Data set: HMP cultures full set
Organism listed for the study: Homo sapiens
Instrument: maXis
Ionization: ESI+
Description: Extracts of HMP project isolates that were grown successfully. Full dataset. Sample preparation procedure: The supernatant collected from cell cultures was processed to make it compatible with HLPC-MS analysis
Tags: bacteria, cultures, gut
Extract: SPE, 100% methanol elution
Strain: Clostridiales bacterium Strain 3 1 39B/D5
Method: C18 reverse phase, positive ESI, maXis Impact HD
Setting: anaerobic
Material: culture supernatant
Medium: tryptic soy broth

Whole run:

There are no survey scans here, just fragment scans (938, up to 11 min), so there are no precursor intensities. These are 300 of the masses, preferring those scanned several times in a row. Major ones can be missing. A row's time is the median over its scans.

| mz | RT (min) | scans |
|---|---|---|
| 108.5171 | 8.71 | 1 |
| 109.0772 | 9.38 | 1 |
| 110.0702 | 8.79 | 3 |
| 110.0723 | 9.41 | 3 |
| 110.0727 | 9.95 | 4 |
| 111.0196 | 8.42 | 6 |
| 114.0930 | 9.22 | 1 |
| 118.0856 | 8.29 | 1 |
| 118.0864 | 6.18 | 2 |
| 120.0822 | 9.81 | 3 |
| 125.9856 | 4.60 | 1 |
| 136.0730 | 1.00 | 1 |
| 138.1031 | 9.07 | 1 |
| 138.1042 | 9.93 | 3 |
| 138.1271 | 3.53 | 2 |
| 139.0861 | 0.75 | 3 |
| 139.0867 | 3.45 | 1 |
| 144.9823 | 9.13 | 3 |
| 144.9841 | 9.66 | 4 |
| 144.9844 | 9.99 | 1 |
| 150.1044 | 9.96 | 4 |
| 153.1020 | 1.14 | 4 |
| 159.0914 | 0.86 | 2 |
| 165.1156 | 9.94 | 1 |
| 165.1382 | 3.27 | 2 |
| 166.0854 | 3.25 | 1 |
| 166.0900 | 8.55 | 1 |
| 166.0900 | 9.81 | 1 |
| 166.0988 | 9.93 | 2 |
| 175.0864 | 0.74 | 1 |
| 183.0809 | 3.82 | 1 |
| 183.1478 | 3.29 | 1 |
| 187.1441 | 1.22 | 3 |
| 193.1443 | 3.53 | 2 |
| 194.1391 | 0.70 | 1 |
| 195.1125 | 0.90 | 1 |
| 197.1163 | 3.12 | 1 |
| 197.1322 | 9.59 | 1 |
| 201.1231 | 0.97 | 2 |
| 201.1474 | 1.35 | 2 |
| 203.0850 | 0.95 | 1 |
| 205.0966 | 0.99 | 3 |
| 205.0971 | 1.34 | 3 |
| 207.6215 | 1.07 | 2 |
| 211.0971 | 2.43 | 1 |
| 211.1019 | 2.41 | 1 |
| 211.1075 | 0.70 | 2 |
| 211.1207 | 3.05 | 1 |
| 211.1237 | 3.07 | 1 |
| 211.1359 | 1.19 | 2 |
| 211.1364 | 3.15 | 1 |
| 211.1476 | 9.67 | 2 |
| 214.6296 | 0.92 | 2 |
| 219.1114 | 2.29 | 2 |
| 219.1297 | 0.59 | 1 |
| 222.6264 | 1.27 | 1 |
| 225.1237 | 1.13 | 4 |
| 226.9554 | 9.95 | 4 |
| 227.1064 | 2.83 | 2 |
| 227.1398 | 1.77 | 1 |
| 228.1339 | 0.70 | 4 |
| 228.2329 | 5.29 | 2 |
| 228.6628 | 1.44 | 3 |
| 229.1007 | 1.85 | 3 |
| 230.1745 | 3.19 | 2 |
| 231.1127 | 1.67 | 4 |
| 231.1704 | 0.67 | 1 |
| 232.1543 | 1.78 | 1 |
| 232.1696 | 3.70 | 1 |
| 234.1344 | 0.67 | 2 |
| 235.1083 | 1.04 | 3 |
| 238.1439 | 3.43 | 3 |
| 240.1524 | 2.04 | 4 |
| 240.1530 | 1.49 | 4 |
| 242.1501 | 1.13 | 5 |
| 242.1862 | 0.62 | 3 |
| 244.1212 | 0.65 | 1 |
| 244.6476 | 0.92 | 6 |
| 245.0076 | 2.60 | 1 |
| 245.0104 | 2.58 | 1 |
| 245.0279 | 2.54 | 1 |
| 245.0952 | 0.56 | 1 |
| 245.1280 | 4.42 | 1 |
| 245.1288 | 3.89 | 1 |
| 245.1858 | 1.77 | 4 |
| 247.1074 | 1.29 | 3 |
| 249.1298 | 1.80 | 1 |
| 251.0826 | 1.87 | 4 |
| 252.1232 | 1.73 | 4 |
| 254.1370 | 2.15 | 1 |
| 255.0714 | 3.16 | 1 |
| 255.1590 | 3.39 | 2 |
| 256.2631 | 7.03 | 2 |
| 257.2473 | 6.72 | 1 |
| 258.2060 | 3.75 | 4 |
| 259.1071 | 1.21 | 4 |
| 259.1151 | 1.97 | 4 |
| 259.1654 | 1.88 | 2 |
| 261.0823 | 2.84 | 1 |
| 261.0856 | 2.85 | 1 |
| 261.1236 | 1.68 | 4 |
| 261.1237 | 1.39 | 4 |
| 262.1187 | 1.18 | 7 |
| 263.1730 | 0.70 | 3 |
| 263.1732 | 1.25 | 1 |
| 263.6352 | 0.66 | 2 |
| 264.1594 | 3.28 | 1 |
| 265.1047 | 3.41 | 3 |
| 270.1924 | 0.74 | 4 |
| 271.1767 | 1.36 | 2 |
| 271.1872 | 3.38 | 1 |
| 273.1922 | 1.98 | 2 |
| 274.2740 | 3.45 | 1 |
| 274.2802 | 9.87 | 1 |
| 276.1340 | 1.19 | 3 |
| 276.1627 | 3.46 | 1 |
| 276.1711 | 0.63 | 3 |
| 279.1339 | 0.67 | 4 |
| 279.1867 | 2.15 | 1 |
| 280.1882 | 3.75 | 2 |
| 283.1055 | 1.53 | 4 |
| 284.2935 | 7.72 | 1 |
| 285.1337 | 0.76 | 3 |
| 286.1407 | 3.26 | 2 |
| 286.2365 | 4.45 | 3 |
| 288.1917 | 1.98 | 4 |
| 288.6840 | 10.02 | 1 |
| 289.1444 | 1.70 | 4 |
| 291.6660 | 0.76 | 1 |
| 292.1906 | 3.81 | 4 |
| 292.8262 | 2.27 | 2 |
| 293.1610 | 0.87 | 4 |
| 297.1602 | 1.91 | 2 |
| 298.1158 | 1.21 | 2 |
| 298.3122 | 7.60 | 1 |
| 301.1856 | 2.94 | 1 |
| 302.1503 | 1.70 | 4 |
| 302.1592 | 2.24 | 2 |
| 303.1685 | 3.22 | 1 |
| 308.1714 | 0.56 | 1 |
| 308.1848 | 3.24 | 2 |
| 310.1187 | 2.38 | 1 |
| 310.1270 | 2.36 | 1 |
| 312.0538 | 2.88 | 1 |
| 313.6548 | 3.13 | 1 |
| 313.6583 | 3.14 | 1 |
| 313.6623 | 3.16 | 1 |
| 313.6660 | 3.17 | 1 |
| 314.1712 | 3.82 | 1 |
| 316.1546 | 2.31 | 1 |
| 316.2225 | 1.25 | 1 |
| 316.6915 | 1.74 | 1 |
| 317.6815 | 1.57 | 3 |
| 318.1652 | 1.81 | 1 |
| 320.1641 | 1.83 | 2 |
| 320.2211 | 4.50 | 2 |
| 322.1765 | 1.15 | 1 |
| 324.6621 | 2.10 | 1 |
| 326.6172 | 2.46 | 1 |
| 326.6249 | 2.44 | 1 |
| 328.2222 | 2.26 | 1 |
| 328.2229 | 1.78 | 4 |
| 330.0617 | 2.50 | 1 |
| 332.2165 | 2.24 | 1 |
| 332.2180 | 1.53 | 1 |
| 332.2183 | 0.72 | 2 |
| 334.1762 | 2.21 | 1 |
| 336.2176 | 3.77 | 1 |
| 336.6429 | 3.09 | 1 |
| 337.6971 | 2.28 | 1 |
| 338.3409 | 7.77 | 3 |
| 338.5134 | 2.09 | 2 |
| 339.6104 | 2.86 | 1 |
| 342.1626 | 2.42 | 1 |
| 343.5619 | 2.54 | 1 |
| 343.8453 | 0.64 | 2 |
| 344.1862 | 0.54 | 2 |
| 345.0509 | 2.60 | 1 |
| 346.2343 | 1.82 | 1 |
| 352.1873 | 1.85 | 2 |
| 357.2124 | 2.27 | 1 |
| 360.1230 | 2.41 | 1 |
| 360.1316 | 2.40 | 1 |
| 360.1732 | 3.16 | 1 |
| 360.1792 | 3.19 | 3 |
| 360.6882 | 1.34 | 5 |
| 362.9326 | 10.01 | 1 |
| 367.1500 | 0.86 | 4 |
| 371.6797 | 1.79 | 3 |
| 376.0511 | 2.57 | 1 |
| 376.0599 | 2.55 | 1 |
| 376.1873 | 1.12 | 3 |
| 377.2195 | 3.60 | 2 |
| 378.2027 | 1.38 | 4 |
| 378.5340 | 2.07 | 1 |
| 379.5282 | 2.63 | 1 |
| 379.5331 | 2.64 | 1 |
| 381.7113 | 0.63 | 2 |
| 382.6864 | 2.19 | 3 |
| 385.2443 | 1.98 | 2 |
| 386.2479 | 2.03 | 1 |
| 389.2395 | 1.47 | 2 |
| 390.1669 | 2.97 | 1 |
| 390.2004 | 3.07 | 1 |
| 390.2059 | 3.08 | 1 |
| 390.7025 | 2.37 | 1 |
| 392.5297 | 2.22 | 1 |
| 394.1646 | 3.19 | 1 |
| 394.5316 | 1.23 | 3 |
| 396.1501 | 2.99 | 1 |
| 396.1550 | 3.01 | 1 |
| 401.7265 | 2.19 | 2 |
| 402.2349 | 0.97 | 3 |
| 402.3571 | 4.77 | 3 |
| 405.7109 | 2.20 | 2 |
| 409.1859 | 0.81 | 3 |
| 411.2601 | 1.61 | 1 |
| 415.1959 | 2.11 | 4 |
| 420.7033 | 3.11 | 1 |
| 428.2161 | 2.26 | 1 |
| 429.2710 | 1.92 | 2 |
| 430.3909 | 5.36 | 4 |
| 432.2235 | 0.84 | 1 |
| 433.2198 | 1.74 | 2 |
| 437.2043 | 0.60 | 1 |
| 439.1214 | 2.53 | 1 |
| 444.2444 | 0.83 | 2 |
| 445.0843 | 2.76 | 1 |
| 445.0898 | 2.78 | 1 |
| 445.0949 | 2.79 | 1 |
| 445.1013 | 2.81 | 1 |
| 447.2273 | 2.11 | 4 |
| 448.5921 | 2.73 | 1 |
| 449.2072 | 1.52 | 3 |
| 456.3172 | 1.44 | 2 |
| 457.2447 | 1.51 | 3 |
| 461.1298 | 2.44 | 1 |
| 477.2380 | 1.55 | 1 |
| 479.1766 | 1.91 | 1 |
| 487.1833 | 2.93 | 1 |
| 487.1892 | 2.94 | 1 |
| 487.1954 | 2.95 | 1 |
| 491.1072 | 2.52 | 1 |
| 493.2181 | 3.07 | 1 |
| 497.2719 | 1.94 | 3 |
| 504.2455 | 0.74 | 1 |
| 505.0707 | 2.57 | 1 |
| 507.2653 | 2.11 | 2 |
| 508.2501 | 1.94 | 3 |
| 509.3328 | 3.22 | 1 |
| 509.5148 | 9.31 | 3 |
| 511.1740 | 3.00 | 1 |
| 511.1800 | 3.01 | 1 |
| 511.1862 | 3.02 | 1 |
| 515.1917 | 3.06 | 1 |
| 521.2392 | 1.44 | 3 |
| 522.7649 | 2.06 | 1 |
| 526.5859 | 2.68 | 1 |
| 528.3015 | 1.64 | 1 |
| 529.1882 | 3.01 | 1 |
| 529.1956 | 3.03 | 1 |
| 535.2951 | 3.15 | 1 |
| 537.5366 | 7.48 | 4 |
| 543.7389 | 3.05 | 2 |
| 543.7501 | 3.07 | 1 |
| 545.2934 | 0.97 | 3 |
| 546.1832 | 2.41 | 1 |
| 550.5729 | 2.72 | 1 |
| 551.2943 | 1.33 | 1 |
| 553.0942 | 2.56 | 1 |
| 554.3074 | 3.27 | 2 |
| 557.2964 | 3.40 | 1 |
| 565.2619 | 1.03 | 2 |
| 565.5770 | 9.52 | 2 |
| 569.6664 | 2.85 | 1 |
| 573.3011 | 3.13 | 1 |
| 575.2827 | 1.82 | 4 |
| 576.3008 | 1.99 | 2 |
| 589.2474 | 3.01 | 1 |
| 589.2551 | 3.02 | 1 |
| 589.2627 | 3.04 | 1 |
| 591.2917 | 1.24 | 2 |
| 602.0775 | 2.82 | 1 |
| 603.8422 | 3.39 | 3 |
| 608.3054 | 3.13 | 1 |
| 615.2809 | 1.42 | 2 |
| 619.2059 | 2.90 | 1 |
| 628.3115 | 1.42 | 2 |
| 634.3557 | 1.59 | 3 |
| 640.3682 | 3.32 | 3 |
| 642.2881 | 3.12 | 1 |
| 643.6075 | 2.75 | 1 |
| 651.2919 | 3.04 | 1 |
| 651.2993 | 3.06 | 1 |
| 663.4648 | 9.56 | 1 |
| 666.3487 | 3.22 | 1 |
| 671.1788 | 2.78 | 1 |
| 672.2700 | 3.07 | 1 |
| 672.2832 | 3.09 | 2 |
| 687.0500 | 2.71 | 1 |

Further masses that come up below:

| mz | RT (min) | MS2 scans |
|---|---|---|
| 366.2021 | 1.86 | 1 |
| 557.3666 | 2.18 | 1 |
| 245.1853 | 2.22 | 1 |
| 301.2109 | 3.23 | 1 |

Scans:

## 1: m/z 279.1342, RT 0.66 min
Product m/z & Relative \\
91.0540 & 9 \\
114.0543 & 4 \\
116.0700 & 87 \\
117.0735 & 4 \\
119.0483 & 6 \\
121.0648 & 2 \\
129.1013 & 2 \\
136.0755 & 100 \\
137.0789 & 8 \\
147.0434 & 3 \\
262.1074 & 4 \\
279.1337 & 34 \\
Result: Putatively tyrosyl-proline (C14H18N2O4, [M+H]+): C(=O)(O)C1CCCN1C(=O)C(N)Cc1ccc(O)cc1

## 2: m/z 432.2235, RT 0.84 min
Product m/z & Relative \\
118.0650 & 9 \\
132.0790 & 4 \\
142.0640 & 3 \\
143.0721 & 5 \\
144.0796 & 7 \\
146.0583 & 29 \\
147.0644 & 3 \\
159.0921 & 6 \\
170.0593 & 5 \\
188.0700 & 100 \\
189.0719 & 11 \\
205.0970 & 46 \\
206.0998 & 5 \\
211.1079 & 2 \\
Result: [M+H]+ of C21H29N5O5; a weak lead is CC(C)CC(NC(=O)C(N)CC(N)=O)C(=O)NC(Cc1c[nH]c2ccccc12)C(=O)O or something close to it.
Structure candidates for C21H29N5O5 [M+H]+, most likely first: CC(C)CC(NC(=O)C(N)CC(N)=O)C(=O)NC(Cc1c[nH]c2ccccc12)C(=O)O (0.23); CCC(C)C(NC(=O)C(N)CC(N)=O)C(=O)NC(Cc1c[nH]c2ccccc12)C(=O)O (0.07); something else (0.70)

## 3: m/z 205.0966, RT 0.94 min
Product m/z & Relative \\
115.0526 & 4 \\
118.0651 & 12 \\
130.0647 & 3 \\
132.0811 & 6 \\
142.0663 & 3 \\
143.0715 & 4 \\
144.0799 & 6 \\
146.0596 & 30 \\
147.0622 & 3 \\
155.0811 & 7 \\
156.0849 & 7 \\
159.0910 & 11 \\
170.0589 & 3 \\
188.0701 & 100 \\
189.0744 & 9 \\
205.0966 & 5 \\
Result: [M+H]+ of Tryptophan (C11H12N2O2); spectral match. NC(Cc1c[nH]c2ccccc12)C(=O)O Ambiguous: O=C(O)CNCc1c[nH]c2ccccc12 fits too.

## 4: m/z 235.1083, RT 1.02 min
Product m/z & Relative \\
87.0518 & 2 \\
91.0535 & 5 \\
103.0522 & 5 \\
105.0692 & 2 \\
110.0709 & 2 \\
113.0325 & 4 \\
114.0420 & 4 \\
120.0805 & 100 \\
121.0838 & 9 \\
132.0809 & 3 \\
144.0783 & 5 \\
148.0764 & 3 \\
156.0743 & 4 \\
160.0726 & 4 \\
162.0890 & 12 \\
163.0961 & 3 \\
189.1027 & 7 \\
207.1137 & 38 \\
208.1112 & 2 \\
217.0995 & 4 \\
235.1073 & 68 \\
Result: [M+H]+ of C12H14N2O3; a weak lead is CYCLO(-PHE-SER), O=C1NC(Cc2ccccc2)C(=O)NC1CO or something close to it. A better scan would help confirm this.

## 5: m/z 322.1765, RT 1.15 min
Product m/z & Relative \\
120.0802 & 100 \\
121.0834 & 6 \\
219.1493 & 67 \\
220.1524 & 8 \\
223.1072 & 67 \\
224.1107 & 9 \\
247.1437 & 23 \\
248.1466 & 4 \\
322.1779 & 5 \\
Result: [M+H]+ of C16H23N3O4; probably Val-Phe-Gly, CC(C)C(N)C(=O)NC(Cc1ccccc1)C(=O)NCC(=O)O or a near isomer.

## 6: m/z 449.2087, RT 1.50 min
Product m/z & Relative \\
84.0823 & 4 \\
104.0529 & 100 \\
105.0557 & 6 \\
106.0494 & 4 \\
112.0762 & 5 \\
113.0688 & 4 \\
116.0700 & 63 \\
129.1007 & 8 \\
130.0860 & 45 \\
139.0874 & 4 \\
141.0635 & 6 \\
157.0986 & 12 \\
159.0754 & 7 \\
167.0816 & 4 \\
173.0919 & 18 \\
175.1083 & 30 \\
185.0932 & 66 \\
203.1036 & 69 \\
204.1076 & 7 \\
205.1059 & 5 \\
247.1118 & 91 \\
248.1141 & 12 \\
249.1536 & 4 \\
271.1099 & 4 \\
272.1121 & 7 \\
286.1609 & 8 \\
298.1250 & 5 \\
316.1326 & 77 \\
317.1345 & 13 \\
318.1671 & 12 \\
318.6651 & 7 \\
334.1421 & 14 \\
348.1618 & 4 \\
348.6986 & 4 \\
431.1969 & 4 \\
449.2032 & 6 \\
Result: [M+H]+ of C18H32N4O7S; probably CSCCC(NC(=O)C(NC(=O)C(N)C(C)O)C(C)O)C(=O)N1CCCC1C(=O)O or a near isomer. Class: Carboxylic acids and derivatives.

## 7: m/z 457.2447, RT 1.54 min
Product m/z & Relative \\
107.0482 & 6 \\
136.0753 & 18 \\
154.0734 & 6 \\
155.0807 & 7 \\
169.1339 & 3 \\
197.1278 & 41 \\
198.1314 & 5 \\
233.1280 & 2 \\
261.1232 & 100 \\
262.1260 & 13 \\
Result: [M+H]+ of C24H32N4O5; a weak lead is Mabetailiamide, CC(C)C1NC(=O)C2CCCN2C(=O)C(Cc2ccc(O)cc2)NC(=O)C2CCCN2C1=O or something close to it.

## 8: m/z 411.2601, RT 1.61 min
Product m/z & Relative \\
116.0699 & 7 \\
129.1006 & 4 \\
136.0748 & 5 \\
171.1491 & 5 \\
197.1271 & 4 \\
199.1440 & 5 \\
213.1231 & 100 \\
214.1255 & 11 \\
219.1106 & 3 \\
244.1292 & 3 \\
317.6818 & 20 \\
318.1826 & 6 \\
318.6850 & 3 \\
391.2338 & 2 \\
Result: [M+H]+ of C20H34N4O5; probably CC(C)C(N)C(=O)NC(C(=O)N1CCCC1C(=O)N1CCCC1C(=O)O)C(C)C or a near isomer. Class: Polypeptides.

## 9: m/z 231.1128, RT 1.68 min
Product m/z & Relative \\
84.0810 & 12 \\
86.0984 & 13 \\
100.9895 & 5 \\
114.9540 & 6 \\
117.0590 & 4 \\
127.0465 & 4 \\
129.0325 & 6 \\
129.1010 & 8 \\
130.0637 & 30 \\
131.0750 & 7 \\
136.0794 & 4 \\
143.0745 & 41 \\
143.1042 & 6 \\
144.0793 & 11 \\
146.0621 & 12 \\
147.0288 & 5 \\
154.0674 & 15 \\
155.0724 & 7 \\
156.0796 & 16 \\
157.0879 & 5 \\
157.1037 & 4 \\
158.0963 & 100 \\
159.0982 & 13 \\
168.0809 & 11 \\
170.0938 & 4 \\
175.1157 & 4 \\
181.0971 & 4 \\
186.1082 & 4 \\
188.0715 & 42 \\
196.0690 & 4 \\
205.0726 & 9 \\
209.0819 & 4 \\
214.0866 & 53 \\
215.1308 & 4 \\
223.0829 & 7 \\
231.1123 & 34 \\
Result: Likely Tetrahydroharman-3-carboxylic acid, CC1NC(C(=O)O)Cc2c1[nH]c1ccccc21 (C13H14N2O2, [M+H]+).
Structure candidates for C13H14N2O2 [M+H]+, most likely first: Tetrahydroharman-3-carboxylic acid, CC1NC(C(=O)O)Cc2c1[nH]c1ccccc21 (0.82); something else (0.18)

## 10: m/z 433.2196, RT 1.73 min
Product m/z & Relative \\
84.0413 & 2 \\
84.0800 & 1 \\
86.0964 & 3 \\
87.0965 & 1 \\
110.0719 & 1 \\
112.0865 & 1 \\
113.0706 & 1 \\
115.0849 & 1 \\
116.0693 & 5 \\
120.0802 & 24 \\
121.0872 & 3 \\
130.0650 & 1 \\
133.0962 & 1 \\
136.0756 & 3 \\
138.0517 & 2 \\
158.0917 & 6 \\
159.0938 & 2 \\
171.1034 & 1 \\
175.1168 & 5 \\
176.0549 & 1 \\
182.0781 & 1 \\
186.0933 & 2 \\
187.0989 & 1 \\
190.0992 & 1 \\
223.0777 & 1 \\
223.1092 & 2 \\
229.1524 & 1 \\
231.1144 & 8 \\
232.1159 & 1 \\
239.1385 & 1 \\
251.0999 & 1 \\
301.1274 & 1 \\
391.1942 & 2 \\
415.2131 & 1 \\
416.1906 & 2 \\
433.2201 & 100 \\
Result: [M+H]+ of C20H28N6O5; a weak lead is PyroGlu-Phe-Arg, NC(N)=NCCCC(NC(=O)C(Cc1ccccc1)NC(=O)C1CCC(=O)N1)C(=O)O or something close to it. A better scan would help confirm this.

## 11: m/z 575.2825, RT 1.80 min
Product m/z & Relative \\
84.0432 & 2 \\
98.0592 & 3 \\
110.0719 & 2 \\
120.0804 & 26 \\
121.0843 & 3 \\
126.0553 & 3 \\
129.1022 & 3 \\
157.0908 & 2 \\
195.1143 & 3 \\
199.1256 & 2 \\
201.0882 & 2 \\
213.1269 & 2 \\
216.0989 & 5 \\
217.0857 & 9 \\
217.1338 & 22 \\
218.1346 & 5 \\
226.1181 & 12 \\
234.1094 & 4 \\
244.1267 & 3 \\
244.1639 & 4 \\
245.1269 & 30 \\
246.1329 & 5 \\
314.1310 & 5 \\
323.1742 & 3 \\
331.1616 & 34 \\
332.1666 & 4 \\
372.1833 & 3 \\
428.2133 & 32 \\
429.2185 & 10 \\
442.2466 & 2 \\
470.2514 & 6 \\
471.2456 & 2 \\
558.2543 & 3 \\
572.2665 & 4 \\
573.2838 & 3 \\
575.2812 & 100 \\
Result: [M+H]+ of C27H38N6O8; probably NC(=O)CCC(NC(=O)C1CCCN1C(=O)C1CCCN1C(=O)C(N)Cc1ccccc1)C(=O)NC(CO)C(=O)O or a near isomer.

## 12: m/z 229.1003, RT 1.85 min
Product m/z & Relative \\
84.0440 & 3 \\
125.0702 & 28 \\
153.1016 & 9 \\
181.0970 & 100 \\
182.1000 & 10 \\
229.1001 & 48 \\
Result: [M+H]+ of C10H16N2O2S; a weak lead is cyclo(methionylpropyl), CSCCC1NC(=O)C2CCCN2C1=O or something close to it.

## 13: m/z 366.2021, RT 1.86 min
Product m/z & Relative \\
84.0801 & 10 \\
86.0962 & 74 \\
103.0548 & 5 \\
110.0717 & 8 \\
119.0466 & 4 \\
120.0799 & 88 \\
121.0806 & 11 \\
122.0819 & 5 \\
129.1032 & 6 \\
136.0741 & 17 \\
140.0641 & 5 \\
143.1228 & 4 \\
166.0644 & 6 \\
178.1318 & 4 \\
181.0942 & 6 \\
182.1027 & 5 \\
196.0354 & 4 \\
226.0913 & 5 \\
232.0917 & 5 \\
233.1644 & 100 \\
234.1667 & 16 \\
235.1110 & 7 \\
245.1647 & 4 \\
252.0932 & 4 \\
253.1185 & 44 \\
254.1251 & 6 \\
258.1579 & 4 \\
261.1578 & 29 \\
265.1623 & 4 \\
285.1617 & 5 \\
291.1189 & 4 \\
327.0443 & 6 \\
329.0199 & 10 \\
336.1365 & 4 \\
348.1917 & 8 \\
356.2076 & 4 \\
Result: [M+H]+ of C18H27N3O5; a weak lead is Leu-Phe-Ser, CC(C)CC(N)C(=O)NC(Cc1ccccc1)C(=O)NC(CO)C(=O)O or something close to it.
Structure candidates for C18H27N3O5 [M+H]+, most likely first: Leu-Phe-Ser, CC(C)CC(N)C(=O)NC(Cc1ccccc1)C(=O)NC(CO)C(=O)O (0.07); Ile-Phe-Ser, CCC(C)C(N)C(=O)NC(Cc1ccccc1)C(=O)NC(CO)C(=O)O (0.07); something else (0.86)

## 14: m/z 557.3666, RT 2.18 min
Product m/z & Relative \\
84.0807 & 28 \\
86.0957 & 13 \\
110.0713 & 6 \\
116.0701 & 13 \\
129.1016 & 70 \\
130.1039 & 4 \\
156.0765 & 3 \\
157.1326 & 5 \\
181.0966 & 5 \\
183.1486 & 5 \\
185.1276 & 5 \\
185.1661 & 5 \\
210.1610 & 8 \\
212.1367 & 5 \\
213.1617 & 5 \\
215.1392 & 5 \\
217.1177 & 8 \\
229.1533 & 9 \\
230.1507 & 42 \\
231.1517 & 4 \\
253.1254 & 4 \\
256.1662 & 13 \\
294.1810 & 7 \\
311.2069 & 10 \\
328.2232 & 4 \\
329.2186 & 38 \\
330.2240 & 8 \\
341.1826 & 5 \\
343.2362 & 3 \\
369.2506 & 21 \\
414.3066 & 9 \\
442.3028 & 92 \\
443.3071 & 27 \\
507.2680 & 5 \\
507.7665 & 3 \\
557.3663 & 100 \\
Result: [M+H]+ of C26H48N6O7; a weak lead is CCC(C)C(NC(=O)C(NC(=O)C(CCCCN)NC(=O)C(N)C(C)O)C(C)C)C(=O)N1CCCC1C(=O)O or something close to it.
Structure candidates for C26H48N6O7 [M+H]+, most likely first: CCC(C)C(NC(=O)C(NC(=O)C(CCCCN)NC(=O)C(N)C(C)O)C(C)C)C(=O)N1CCCC1C(=O)O (0.16); something else (0.84)

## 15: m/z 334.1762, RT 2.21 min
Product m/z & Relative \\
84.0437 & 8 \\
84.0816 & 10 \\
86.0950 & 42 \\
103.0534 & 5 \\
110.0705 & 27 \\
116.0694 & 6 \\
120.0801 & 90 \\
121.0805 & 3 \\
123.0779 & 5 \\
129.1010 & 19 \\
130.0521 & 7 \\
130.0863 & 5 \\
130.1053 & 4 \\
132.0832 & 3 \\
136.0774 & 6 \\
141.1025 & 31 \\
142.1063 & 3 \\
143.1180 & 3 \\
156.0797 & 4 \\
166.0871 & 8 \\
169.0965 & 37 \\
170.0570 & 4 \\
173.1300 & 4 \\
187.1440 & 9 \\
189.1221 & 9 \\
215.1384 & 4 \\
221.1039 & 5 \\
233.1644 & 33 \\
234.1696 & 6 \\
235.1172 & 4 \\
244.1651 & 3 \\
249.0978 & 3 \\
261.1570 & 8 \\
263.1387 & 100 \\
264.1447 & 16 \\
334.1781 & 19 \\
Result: [M+H]+ of C17H23N3O4; probably Ala-Pro-Phe, CC(N)C(=O)N1CCCC1C(=O)NC(Cc1ccccc1)C(=O)O or a near isomer.

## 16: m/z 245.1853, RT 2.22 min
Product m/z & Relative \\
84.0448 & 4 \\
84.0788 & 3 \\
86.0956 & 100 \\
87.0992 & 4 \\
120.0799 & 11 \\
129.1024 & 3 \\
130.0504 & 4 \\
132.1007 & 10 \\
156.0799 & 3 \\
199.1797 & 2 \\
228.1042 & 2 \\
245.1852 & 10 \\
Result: [M+H]+ of C12H24N2O3; probably H-Ile-Leu-OH, CCC(C)C(N)C(=O)NC(CC(C)C)C(=O)O or a near isomer.

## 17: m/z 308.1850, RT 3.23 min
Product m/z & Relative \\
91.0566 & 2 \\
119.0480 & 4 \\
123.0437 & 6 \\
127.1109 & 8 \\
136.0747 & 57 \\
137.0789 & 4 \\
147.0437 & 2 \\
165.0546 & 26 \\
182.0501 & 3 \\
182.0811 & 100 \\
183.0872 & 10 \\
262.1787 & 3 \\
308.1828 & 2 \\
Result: Neutral formula C17H25NO4 ([M+H]+); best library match Tyr-C8:0, SMILES Oc1ccc(CC(NC(=O)CCCCCCC)C(=O)O)cc1.

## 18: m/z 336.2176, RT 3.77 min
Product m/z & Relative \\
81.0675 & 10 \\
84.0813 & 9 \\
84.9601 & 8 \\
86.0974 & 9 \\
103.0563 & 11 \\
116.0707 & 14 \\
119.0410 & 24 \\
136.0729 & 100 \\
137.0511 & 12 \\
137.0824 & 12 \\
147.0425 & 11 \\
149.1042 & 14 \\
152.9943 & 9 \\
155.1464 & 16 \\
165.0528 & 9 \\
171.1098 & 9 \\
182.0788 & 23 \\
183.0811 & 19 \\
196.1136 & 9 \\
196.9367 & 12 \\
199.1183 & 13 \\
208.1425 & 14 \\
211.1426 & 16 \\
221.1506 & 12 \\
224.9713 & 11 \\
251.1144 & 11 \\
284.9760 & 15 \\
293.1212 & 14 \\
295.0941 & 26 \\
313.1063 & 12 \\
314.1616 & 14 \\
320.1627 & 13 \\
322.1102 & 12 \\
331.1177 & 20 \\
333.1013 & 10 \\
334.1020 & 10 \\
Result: [M+H]+ of C19H29NO4; probably C10:0 N-Acyl Tyrosine, CCCCCCCCCC(=O)NC(Cc1ccc(O)cc1)C(=O)O or a near isomer. Some main peaks are unassigned, so the spectrum may be mixed.

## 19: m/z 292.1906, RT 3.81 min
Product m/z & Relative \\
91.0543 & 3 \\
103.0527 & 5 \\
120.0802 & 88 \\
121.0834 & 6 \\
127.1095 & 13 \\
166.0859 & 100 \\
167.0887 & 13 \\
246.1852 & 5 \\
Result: Neutral formula C17H25NO3 ([M+H]+); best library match Phe-C8:0, SMILES CCCCCCCC(=O)NC(Cc1ccccc1)C(=O)O.

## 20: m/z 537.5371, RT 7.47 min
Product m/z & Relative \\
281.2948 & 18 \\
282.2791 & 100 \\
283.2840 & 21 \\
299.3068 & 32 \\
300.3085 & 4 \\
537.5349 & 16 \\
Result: [M+H]+ of C34H68N2O2; a weak lead is N-[2-(hexadecanoylamino)ethyl]hexadecanamide, CCCCCCCCCCCCCCCC(=O)NCCNC(=O)CCCCCCCCCCCCCCC or something close to it.

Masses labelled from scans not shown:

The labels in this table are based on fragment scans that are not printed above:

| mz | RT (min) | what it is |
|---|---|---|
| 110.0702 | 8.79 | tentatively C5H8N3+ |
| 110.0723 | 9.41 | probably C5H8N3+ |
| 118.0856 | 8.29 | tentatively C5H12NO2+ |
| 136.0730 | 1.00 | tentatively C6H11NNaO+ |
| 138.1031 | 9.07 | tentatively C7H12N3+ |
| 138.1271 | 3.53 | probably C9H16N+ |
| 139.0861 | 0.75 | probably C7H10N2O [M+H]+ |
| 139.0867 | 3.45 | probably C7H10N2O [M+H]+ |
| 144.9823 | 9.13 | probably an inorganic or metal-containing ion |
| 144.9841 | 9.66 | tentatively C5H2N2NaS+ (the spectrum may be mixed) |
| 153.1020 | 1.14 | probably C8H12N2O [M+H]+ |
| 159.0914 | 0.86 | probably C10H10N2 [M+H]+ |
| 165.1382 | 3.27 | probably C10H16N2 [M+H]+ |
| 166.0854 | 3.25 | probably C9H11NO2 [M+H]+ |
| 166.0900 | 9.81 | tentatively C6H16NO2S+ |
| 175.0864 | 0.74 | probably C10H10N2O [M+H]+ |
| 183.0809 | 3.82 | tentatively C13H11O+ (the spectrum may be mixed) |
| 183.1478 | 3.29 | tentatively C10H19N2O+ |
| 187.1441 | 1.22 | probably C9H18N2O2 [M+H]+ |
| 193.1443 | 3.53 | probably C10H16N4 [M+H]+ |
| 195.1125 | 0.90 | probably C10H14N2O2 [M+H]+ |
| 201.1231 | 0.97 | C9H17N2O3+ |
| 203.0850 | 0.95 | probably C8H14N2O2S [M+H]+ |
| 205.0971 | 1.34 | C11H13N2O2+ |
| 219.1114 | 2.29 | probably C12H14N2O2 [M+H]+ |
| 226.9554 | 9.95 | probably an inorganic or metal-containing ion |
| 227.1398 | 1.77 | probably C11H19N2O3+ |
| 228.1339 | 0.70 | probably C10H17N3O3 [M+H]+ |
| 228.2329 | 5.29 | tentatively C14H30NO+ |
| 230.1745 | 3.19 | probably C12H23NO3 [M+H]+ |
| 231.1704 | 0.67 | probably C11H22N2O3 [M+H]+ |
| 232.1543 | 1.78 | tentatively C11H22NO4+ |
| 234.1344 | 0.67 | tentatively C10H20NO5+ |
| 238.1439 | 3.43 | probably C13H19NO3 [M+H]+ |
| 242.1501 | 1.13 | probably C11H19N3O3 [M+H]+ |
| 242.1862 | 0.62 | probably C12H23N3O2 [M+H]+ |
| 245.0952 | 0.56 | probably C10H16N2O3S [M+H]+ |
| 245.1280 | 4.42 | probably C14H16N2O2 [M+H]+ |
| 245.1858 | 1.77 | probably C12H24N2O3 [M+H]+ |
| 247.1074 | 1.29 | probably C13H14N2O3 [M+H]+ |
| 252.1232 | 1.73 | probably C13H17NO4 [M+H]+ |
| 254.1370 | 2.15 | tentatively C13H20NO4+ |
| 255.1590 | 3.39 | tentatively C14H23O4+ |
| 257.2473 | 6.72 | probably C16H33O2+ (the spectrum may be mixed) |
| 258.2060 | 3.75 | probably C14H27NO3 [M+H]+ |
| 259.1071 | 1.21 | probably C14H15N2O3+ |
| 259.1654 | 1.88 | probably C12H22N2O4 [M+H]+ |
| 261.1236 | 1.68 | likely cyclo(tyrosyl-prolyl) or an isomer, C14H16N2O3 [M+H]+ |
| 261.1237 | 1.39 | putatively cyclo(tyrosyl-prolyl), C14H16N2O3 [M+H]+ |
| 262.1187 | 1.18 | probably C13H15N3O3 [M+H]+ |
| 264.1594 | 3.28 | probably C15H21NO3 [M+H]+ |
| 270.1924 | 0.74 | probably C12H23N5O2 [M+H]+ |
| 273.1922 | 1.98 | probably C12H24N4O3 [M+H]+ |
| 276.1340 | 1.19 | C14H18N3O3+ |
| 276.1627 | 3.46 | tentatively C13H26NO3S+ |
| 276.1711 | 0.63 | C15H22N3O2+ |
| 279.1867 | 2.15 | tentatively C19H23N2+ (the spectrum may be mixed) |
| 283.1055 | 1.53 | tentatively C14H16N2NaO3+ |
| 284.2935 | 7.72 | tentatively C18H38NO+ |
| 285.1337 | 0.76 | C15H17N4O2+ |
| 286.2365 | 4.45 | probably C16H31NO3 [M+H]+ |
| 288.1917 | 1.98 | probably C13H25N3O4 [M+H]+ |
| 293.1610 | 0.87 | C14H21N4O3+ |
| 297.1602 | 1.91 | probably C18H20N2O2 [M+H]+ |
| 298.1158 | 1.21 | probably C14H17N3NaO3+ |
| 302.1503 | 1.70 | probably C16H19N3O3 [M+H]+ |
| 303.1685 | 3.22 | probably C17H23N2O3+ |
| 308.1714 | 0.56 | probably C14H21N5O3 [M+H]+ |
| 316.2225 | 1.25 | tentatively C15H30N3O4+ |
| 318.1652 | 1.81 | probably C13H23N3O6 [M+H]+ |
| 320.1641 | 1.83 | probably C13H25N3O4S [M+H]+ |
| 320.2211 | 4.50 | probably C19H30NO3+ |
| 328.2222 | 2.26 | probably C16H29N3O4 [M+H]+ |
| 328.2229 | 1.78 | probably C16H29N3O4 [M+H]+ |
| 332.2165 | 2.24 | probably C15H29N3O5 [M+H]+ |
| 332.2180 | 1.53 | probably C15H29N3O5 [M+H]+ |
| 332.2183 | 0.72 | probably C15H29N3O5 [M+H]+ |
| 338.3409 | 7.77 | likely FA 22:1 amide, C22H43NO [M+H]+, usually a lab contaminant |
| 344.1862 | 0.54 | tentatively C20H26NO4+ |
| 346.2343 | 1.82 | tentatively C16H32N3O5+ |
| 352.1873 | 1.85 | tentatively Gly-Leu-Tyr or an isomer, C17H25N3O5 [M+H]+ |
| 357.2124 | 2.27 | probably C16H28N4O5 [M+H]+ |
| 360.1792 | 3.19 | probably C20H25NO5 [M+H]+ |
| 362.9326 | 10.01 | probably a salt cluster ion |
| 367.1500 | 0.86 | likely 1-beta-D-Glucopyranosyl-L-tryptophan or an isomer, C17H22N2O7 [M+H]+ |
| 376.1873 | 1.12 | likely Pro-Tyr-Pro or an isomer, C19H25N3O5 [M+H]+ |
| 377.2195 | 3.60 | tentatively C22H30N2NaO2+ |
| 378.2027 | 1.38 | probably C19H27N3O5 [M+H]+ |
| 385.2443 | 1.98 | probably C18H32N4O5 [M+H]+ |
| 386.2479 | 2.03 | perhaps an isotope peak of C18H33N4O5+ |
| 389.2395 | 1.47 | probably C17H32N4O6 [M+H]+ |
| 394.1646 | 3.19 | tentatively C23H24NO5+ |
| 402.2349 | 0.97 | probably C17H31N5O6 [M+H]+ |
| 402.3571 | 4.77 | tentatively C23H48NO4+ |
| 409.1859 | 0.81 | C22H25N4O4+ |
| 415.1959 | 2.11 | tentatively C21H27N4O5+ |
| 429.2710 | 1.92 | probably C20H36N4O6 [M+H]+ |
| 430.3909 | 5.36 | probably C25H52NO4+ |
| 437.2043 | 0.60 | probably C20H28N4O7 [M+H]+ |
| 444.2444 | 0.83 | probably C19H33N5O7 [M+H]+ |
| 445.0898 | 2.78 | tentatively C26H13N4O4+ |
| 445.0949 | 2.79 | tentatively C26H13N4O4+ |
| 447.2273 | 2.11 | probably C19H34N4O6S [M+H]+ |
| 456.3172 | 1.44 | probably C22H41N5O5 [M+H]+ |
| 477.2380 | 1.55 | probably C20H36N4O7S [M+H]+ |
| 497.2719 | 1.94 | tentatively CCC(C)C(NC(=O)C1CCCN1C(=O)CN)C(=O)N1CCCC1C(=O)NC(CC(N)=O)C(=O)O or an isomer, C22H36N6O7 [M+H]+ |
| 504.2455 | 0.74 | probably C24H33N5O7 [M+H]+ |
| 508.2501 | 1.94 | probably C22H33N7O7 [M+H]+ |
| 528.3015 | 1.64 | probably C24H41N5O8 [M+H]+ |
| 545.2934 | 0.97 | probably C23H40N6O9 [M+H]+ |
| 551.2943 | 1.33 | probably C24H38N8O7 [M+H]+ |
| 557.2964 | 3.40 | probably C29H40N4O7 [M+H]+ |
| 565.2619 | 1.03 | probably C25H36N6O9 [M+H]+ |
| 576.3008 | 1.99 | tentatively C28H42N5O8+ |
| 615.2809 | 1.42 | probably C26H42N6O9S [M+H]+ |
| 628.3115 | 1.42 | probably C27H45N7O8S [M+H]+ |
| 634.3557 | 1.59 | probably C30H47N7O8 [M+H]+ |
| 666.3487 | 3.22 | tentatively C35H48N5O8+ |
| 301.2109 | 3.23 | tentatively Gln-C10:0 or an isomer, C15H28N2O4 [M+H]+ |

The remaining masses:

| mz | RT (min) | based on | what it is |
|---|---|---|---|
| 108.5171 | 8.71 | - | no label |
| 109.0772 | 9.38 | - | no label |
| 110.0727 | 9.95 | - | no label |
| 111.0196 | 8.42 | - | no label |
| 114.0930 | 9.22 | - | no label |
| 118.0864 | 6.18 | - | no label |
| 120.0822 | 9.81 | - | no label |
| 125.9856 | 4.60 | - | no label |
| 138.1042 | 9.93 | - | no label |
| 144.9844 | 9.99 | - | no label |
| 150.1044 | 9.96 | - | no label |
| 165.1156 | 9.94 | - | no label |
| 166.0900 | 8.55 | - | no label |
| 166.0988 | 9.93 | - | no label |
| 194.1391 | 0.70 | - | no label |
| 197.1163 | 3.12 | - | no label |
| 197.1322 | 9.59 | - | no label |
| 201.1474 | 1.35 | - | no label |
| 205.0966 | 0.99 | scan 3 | putatively Tryptophan or an isomer, C11H12N2O2 [M+H]+ |
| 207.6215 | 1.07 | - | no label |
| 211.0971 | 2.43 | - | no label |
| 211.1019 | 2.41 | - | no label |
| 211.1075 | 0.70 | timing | probably [M+H-NH3]+ of the molecule that gives 228.1339 (C10H17N3O3) |
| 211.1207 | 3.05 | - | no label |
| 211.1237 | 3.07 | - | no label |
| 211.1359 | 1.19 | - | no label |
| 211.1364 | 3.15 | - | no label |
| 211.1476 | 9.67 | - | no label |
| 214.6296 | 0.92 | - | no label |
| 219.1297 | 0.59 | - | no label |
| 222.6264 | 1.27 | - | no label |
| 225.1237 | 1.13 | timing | probably [M+H-NH3]+ of the molecule that gives 242.1501 (C11H19N3O3) |
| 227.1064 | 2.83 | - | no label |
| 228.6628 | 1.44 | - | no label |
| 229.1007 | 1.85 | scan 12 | tentatively cyclo(methionylpropyl) or an isomer, C10H16N2O2S [M+H]+ |
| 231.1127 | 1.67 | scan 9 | likely Tetrahydroharman-3-carboxylic acid, C13H14N2O2 [M+H]+ |
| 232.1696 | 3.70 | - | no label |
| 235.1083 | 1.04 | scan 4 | tentatively CYCLO(-PHE-SER) or an isomer, C12H14N2O3 [M+H]+ |
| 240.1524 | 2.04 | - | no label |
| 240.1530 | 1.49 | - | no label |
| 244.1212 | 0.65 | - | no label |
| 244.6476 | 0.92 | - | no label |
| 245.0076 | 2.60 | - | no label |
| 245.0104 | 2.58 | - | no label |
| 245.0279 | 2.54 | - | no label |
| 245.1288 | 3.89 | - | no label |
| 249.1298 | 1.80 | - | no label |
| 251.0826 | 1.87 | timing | probably [M+Na]+ of the molecule that gives 229.1007 (tentatively cyclo(methionylpropyl) or an isomer) |
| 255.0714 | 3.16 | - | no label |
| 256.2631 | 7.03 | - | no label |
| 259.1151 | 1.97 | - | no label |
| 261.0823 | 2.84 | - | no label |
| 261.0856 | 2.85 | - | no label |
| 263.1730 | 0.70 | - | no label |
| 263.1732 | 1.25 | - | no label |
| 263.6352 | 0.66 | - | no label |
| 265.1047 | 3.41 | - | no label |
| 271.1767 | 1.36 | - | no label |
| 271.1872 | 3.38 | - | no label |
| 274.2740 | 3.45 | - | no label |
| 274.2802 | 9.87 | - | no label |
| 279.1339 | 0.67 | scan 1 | putatively tyrosyl-proline, C14H18N2O4 [M+H]+ |
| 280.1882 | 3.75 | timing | probably [M+Na]+ of the molecule that gives 258.2060 (C14H27NO3) |
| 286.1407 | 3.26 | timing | probably [M+Na]+ of the molecule that gives 264.1594 (C15H21NO3) |
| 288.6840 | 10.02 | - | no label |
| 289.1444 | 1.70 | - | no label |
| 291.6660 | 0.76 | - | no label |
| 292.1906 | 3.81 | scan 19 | putatively Phe-C8:0, C17H25NO3 [M+H]+ |
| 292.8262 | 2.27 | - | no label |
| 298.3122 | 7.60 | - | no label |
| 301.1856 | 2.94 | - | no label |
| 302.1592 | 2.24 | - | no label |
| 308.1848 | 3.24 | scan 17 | putatively Tyr-C8:0, C17H25NO4 [M+H]+ |
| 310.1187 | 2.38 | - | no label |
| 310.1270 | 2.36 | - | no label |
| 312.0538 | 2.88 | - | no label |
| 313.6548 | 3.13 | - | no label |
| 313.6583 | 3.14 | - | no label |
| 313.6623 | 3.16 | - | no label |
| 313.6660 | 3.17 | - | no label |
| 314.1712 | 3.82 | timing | probably [M+Na]+ of the molecule that gives 292.1906 (putatively Phe-C8:0) |
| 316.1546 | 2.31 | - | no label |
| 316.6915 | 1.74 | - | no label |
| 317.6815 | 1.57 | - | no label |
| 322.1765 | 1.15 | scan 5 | likely Val-Phe-Gly or an isomer, C16H23N3O4 [M+H]+ |
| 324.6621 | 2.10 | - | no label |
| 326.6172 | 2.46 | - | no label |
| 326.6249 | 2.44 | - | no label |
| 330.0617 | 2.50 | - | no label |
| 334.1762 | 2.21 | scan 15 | likely Ala-Pro-Phe or an isomer, C17H23N3O4 [M+H]+ |
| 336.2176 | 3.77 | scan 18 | likely C10:0 N-Acyl Tyrosine or an isomer, C19H29NO4 [M+H]+ (the spectrum may be mixed) |
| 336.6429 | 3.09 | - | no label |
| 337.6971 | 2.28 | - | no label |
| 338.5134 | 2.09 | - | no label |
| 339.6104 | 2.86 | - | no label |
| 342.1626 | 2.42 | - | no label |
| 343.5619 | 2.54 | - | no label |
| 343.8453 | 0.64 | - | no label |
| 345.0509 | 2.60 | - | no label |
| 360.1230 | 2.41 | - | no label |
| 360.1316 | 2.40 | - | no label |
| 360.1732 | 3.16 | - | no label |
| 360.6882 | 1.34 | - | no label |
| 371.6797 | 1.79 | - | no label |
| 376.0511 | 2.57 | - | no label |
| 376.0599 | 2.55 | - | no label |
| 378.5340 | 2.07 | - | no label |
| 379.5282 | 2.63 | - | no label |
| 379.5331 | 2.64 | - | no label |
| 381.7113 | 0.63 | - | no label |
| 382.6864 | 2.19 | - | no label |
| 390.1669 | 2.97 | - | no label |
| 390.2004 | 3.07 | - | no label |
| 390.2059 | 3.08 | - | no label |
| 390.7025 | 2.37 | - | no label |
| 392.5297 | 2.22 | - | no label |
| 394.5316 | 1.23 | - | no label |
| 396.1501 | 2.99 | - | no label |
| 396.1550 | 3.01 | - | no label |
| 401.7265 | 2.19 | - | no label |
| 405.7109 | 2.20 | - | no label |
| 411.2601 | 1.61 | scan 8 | likely CC(C)C(N)C(=O)NC(C(=O)N1CCCC1C(=O)N1CCCC1C(=O)O)C(C)C or an isomer, C20H34N4O5 [M+H]+ |
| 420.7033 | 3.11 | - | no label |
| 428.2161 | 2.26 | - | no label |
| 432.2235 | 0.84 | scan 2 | tentatively CC(C)CC(NC(=O)C(N)CC(N)=O)C(=O)NC(Cc1c[nH]c2ccccc12)C(=O)O or an isomer, C21H29N5O5 [M+H]+ |
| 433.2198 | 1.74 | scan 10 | tentatively PyroGlu-Phe-Arg or an isomer, C20H28N6O5 [M+H]+ |
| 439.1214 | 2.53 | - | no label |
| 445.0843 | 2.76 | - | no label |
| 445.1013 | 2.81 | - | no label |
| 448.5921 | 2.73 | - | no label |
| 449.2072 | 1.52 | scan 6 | likely CSCCC(NC(=O)C(NC(=O)C(N)C(C)O)C(C)O)C(=O)N1CCCC1C(=O)O or an isomer, C18H32N4O7S [M+H]+ |
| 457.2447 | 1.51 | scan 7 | tentatively Mabetailiamide or an isomer, C24H32N4O5 [M+H]+ |
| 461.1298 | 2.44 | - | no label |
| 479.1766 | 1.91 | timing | probably [2M+Na]+ of the molecule that gives 229.1007 (tentatively cyclo(methionylpropyl) or an isomer) |
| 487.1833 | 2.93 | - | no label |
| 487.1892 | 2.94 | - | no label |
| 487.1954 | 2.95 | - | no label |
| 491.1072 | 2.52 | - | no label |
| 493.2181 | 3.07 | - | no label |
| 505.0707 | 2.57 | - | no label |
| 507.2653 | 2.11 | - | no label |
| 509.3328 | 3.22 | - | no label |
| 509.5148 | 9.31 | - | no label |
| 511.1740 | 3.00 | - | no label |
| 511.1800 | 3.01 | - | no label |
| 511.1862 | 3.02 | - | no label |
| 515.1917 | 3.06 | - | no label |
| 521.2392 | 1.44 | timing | probably [2M+H]+ of the molecule that gives 261.1237 (putatively cyclo(tyrosyl-prolyl)) |
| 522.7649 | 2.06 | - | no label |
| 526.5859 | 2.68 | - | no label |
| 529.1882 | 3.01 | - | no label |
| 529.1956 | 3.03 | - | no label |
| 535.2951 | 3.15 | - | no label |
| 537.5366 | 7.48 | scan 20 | tentatively N-[2-(hexadecanoylamino)ethyl]hexadecanamide or an isomer, C34H68N2O2 [M+H]+, usually a lab contaminant |
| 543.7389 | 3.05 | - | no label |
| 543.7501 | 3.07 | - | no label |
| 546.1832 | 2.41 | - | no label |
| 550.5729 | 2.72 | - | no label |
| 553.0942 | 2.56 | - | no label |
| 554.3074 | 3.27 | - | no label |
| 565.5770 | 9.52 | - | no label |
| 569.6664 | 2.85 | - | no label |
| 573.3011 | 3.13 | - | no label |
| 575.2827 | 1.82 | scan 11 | likely NC(=O)CCC(NC(=O)C1CCCN1C(=O)C1CCCN1C(=O)C(N)Cc1ccccc1)C(=O)NC(CO)C(=O)O or an isomer, C27H38N6O8 [M+H]+ |
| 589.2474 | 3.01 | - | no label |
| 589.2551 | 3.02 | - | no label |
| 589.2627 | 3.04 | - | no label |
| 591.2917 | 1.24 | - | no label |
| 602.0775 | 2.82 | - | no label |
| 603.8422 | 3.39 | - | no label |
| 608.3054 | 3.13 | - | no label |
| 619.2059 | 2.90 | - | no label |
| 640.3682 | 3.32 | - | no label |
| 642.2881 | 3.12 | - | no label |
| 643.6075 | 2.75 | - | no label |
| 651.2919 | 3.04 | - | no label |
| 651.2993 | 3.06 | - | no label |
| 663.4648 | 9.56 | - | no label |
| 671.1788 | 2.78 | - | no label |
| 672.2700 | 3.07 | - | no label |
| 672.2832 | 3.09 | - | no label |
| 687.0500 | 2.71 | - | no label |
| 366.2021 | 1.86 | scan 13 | tentatively Leu-Phe-Ser or an isomer, C18H27N3O5 [M+H]+ |
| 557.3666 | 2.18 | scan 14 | tentatively CCC(C)C(NC(=O)C(NC(=O)C(CCCCN)NC(=O)C(N)C(C)O)C(C)C)C(=O)N1CCCC1C(=O)O or an isomer, C26H48N6O7 [M+H]+ |
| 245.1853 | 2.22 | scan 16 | likely H-Ile-Leu-OH or an isomer, C12H24N2O3 [M+H]+ |

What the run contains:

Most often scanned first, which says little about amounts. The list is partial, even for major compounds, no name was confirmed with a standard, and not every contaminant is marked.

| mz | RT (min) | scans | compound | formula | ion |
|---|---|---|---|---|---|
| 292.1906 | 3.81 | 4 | putatively Phe-C8:0 | C17H25NO3 | [M+H]+ |
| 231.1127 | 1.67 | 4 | likely Tetrahydroharman-3-carboxylic acid | C13H14N2O2 | [M+H]+ |
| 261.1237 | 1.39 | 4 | putatively cyclo(tyrosyl-prolyl) | C14H16N2O3 | [M+H]+ |
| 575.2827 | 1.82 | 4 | likely NC(=O)CCC(NC(=O)C1CCCN1C(=O)C1CCCN1C(=O)C(N)Cc1ccccc1)C(=O)NC(CO)C(=O)O or an isomer | C27H38N6O8 | [M+H]+ |
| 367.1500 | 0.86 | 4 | likely 1-beta-D-Glucopyranosyl-L-tryptophan or an isomer | C17H22N2O7 | [M+H]+ |
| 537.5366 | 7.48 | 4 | tentatively N-[2-(hexadecanoylamino)ethyl]hexadecanamide or an isomer, usually a lab contaminant | C34H68N2O2 | [M+H]+ |
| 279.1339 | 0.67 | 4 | putatively tyrosyl-proline | C14H18N2O4 | [M+H]+ |
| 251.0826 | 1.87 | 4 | tentatively cyclo(methionylpropyl) or an isomer | C10H16N2O2S | probably [M+Na]+ |
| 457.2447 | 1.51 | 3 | tentatively Mabetailiamide or an isomer | C24H32N4O5 | [M+H]+ |
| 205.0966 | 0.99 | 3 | putatively Tryptophan or an isomer | C11H12N2O2 | [M+H]+ |
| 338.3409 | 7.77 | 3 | likely FA 22:1 amide, usually a lab contaminant | C22H43NO | [M+H]+ |
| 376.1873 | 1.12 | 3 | likely Pro-Tyr-Pro or an isomer | C19H25N3O5 | [M+H]+ |
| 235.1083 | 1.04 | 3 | tentatively CYCLO(-PHE-SER) or an isomer | C12H14N2O3 | [M+H]+ |
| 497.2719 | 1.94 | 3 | tentatively CCC(C)C(NC(=O)C1CCCN1C(=O)CN)C(=O)N1CCCC1C(=O)NC(CC(N)=O)C(=O)O or an isomer | C22H36N6O7 | [M+H]+ |
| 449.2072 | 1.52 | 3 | likely CSCCC(NC(=O)C(NC(=O)C(N)C(C)O)C(C)O)C(=O)N1CCCC1C(=O)O or an isomer | C18H32N4O7S | [M+H]+ |
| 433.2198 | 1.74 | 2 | tentatively PyroGlu-Phe-Arg or an isomer | C20H28N6O5 | [M+H]+ |
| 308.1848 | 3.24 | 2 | putatively Tyr-C8:0 | C17H25NO4 | [M+H]+ |
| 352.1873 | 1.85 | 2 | tentatively Gly-Leu-Tyr or an isomer | C17H25N3O5 | [M+H]+ |
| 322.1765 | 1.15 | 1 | likely Val-Phe-Gly or an isomer | C16H23N3O4 | [M+H]+ |
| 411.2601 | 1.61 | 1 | likely CC(C)C(N)C(=O)NC(C(=O)N1CCCC1C(=O)N1CCCC1C(=O)O)C(C)C or an isomer | C20H34N4O5 | [M+H]+ |
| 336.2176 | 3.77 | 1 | likely C10:0 N-Acyl Tyrosine or an isomer (the spectrum may be mixed) | C19H29NO4 | [M+H]+ |
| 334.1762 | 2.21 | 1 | likely Ala-Pro-Phe or an isomer | C17H23N3O4 | [M+H]+ |
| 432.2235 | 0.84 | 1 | tentatively CC(C)CC(NC(=O)C(N)CC(N)=O)C(=O)NC(Cc1c[nH]c2ccccc12)C(=O)O or an isomer | C21H29N5O5 | [M+H]+ |
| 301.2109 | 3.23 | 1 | tentatively Gln-C10:0 or an isomer | C15H28N2O4 | [M+H]+ |
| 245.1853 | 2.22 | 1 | likely H-Ile-Leu-OH or an isomer | C12H24N2O3 | [M+H]+ |
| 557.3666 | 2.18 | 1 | tentatively CCC(C)C(NC(=O)C(NC(=O)C(CCCCN)NC(=O)C(N)C(C)O)C(C)C)C(=O)N1CCCC1C(=O)O or an isomer | C26H48N6O7 | [M+H]+ |
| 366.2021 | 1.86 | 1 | tentatively Leu-Phe-Ser or an isomer | C18H27N3O5 | [M+H]+ |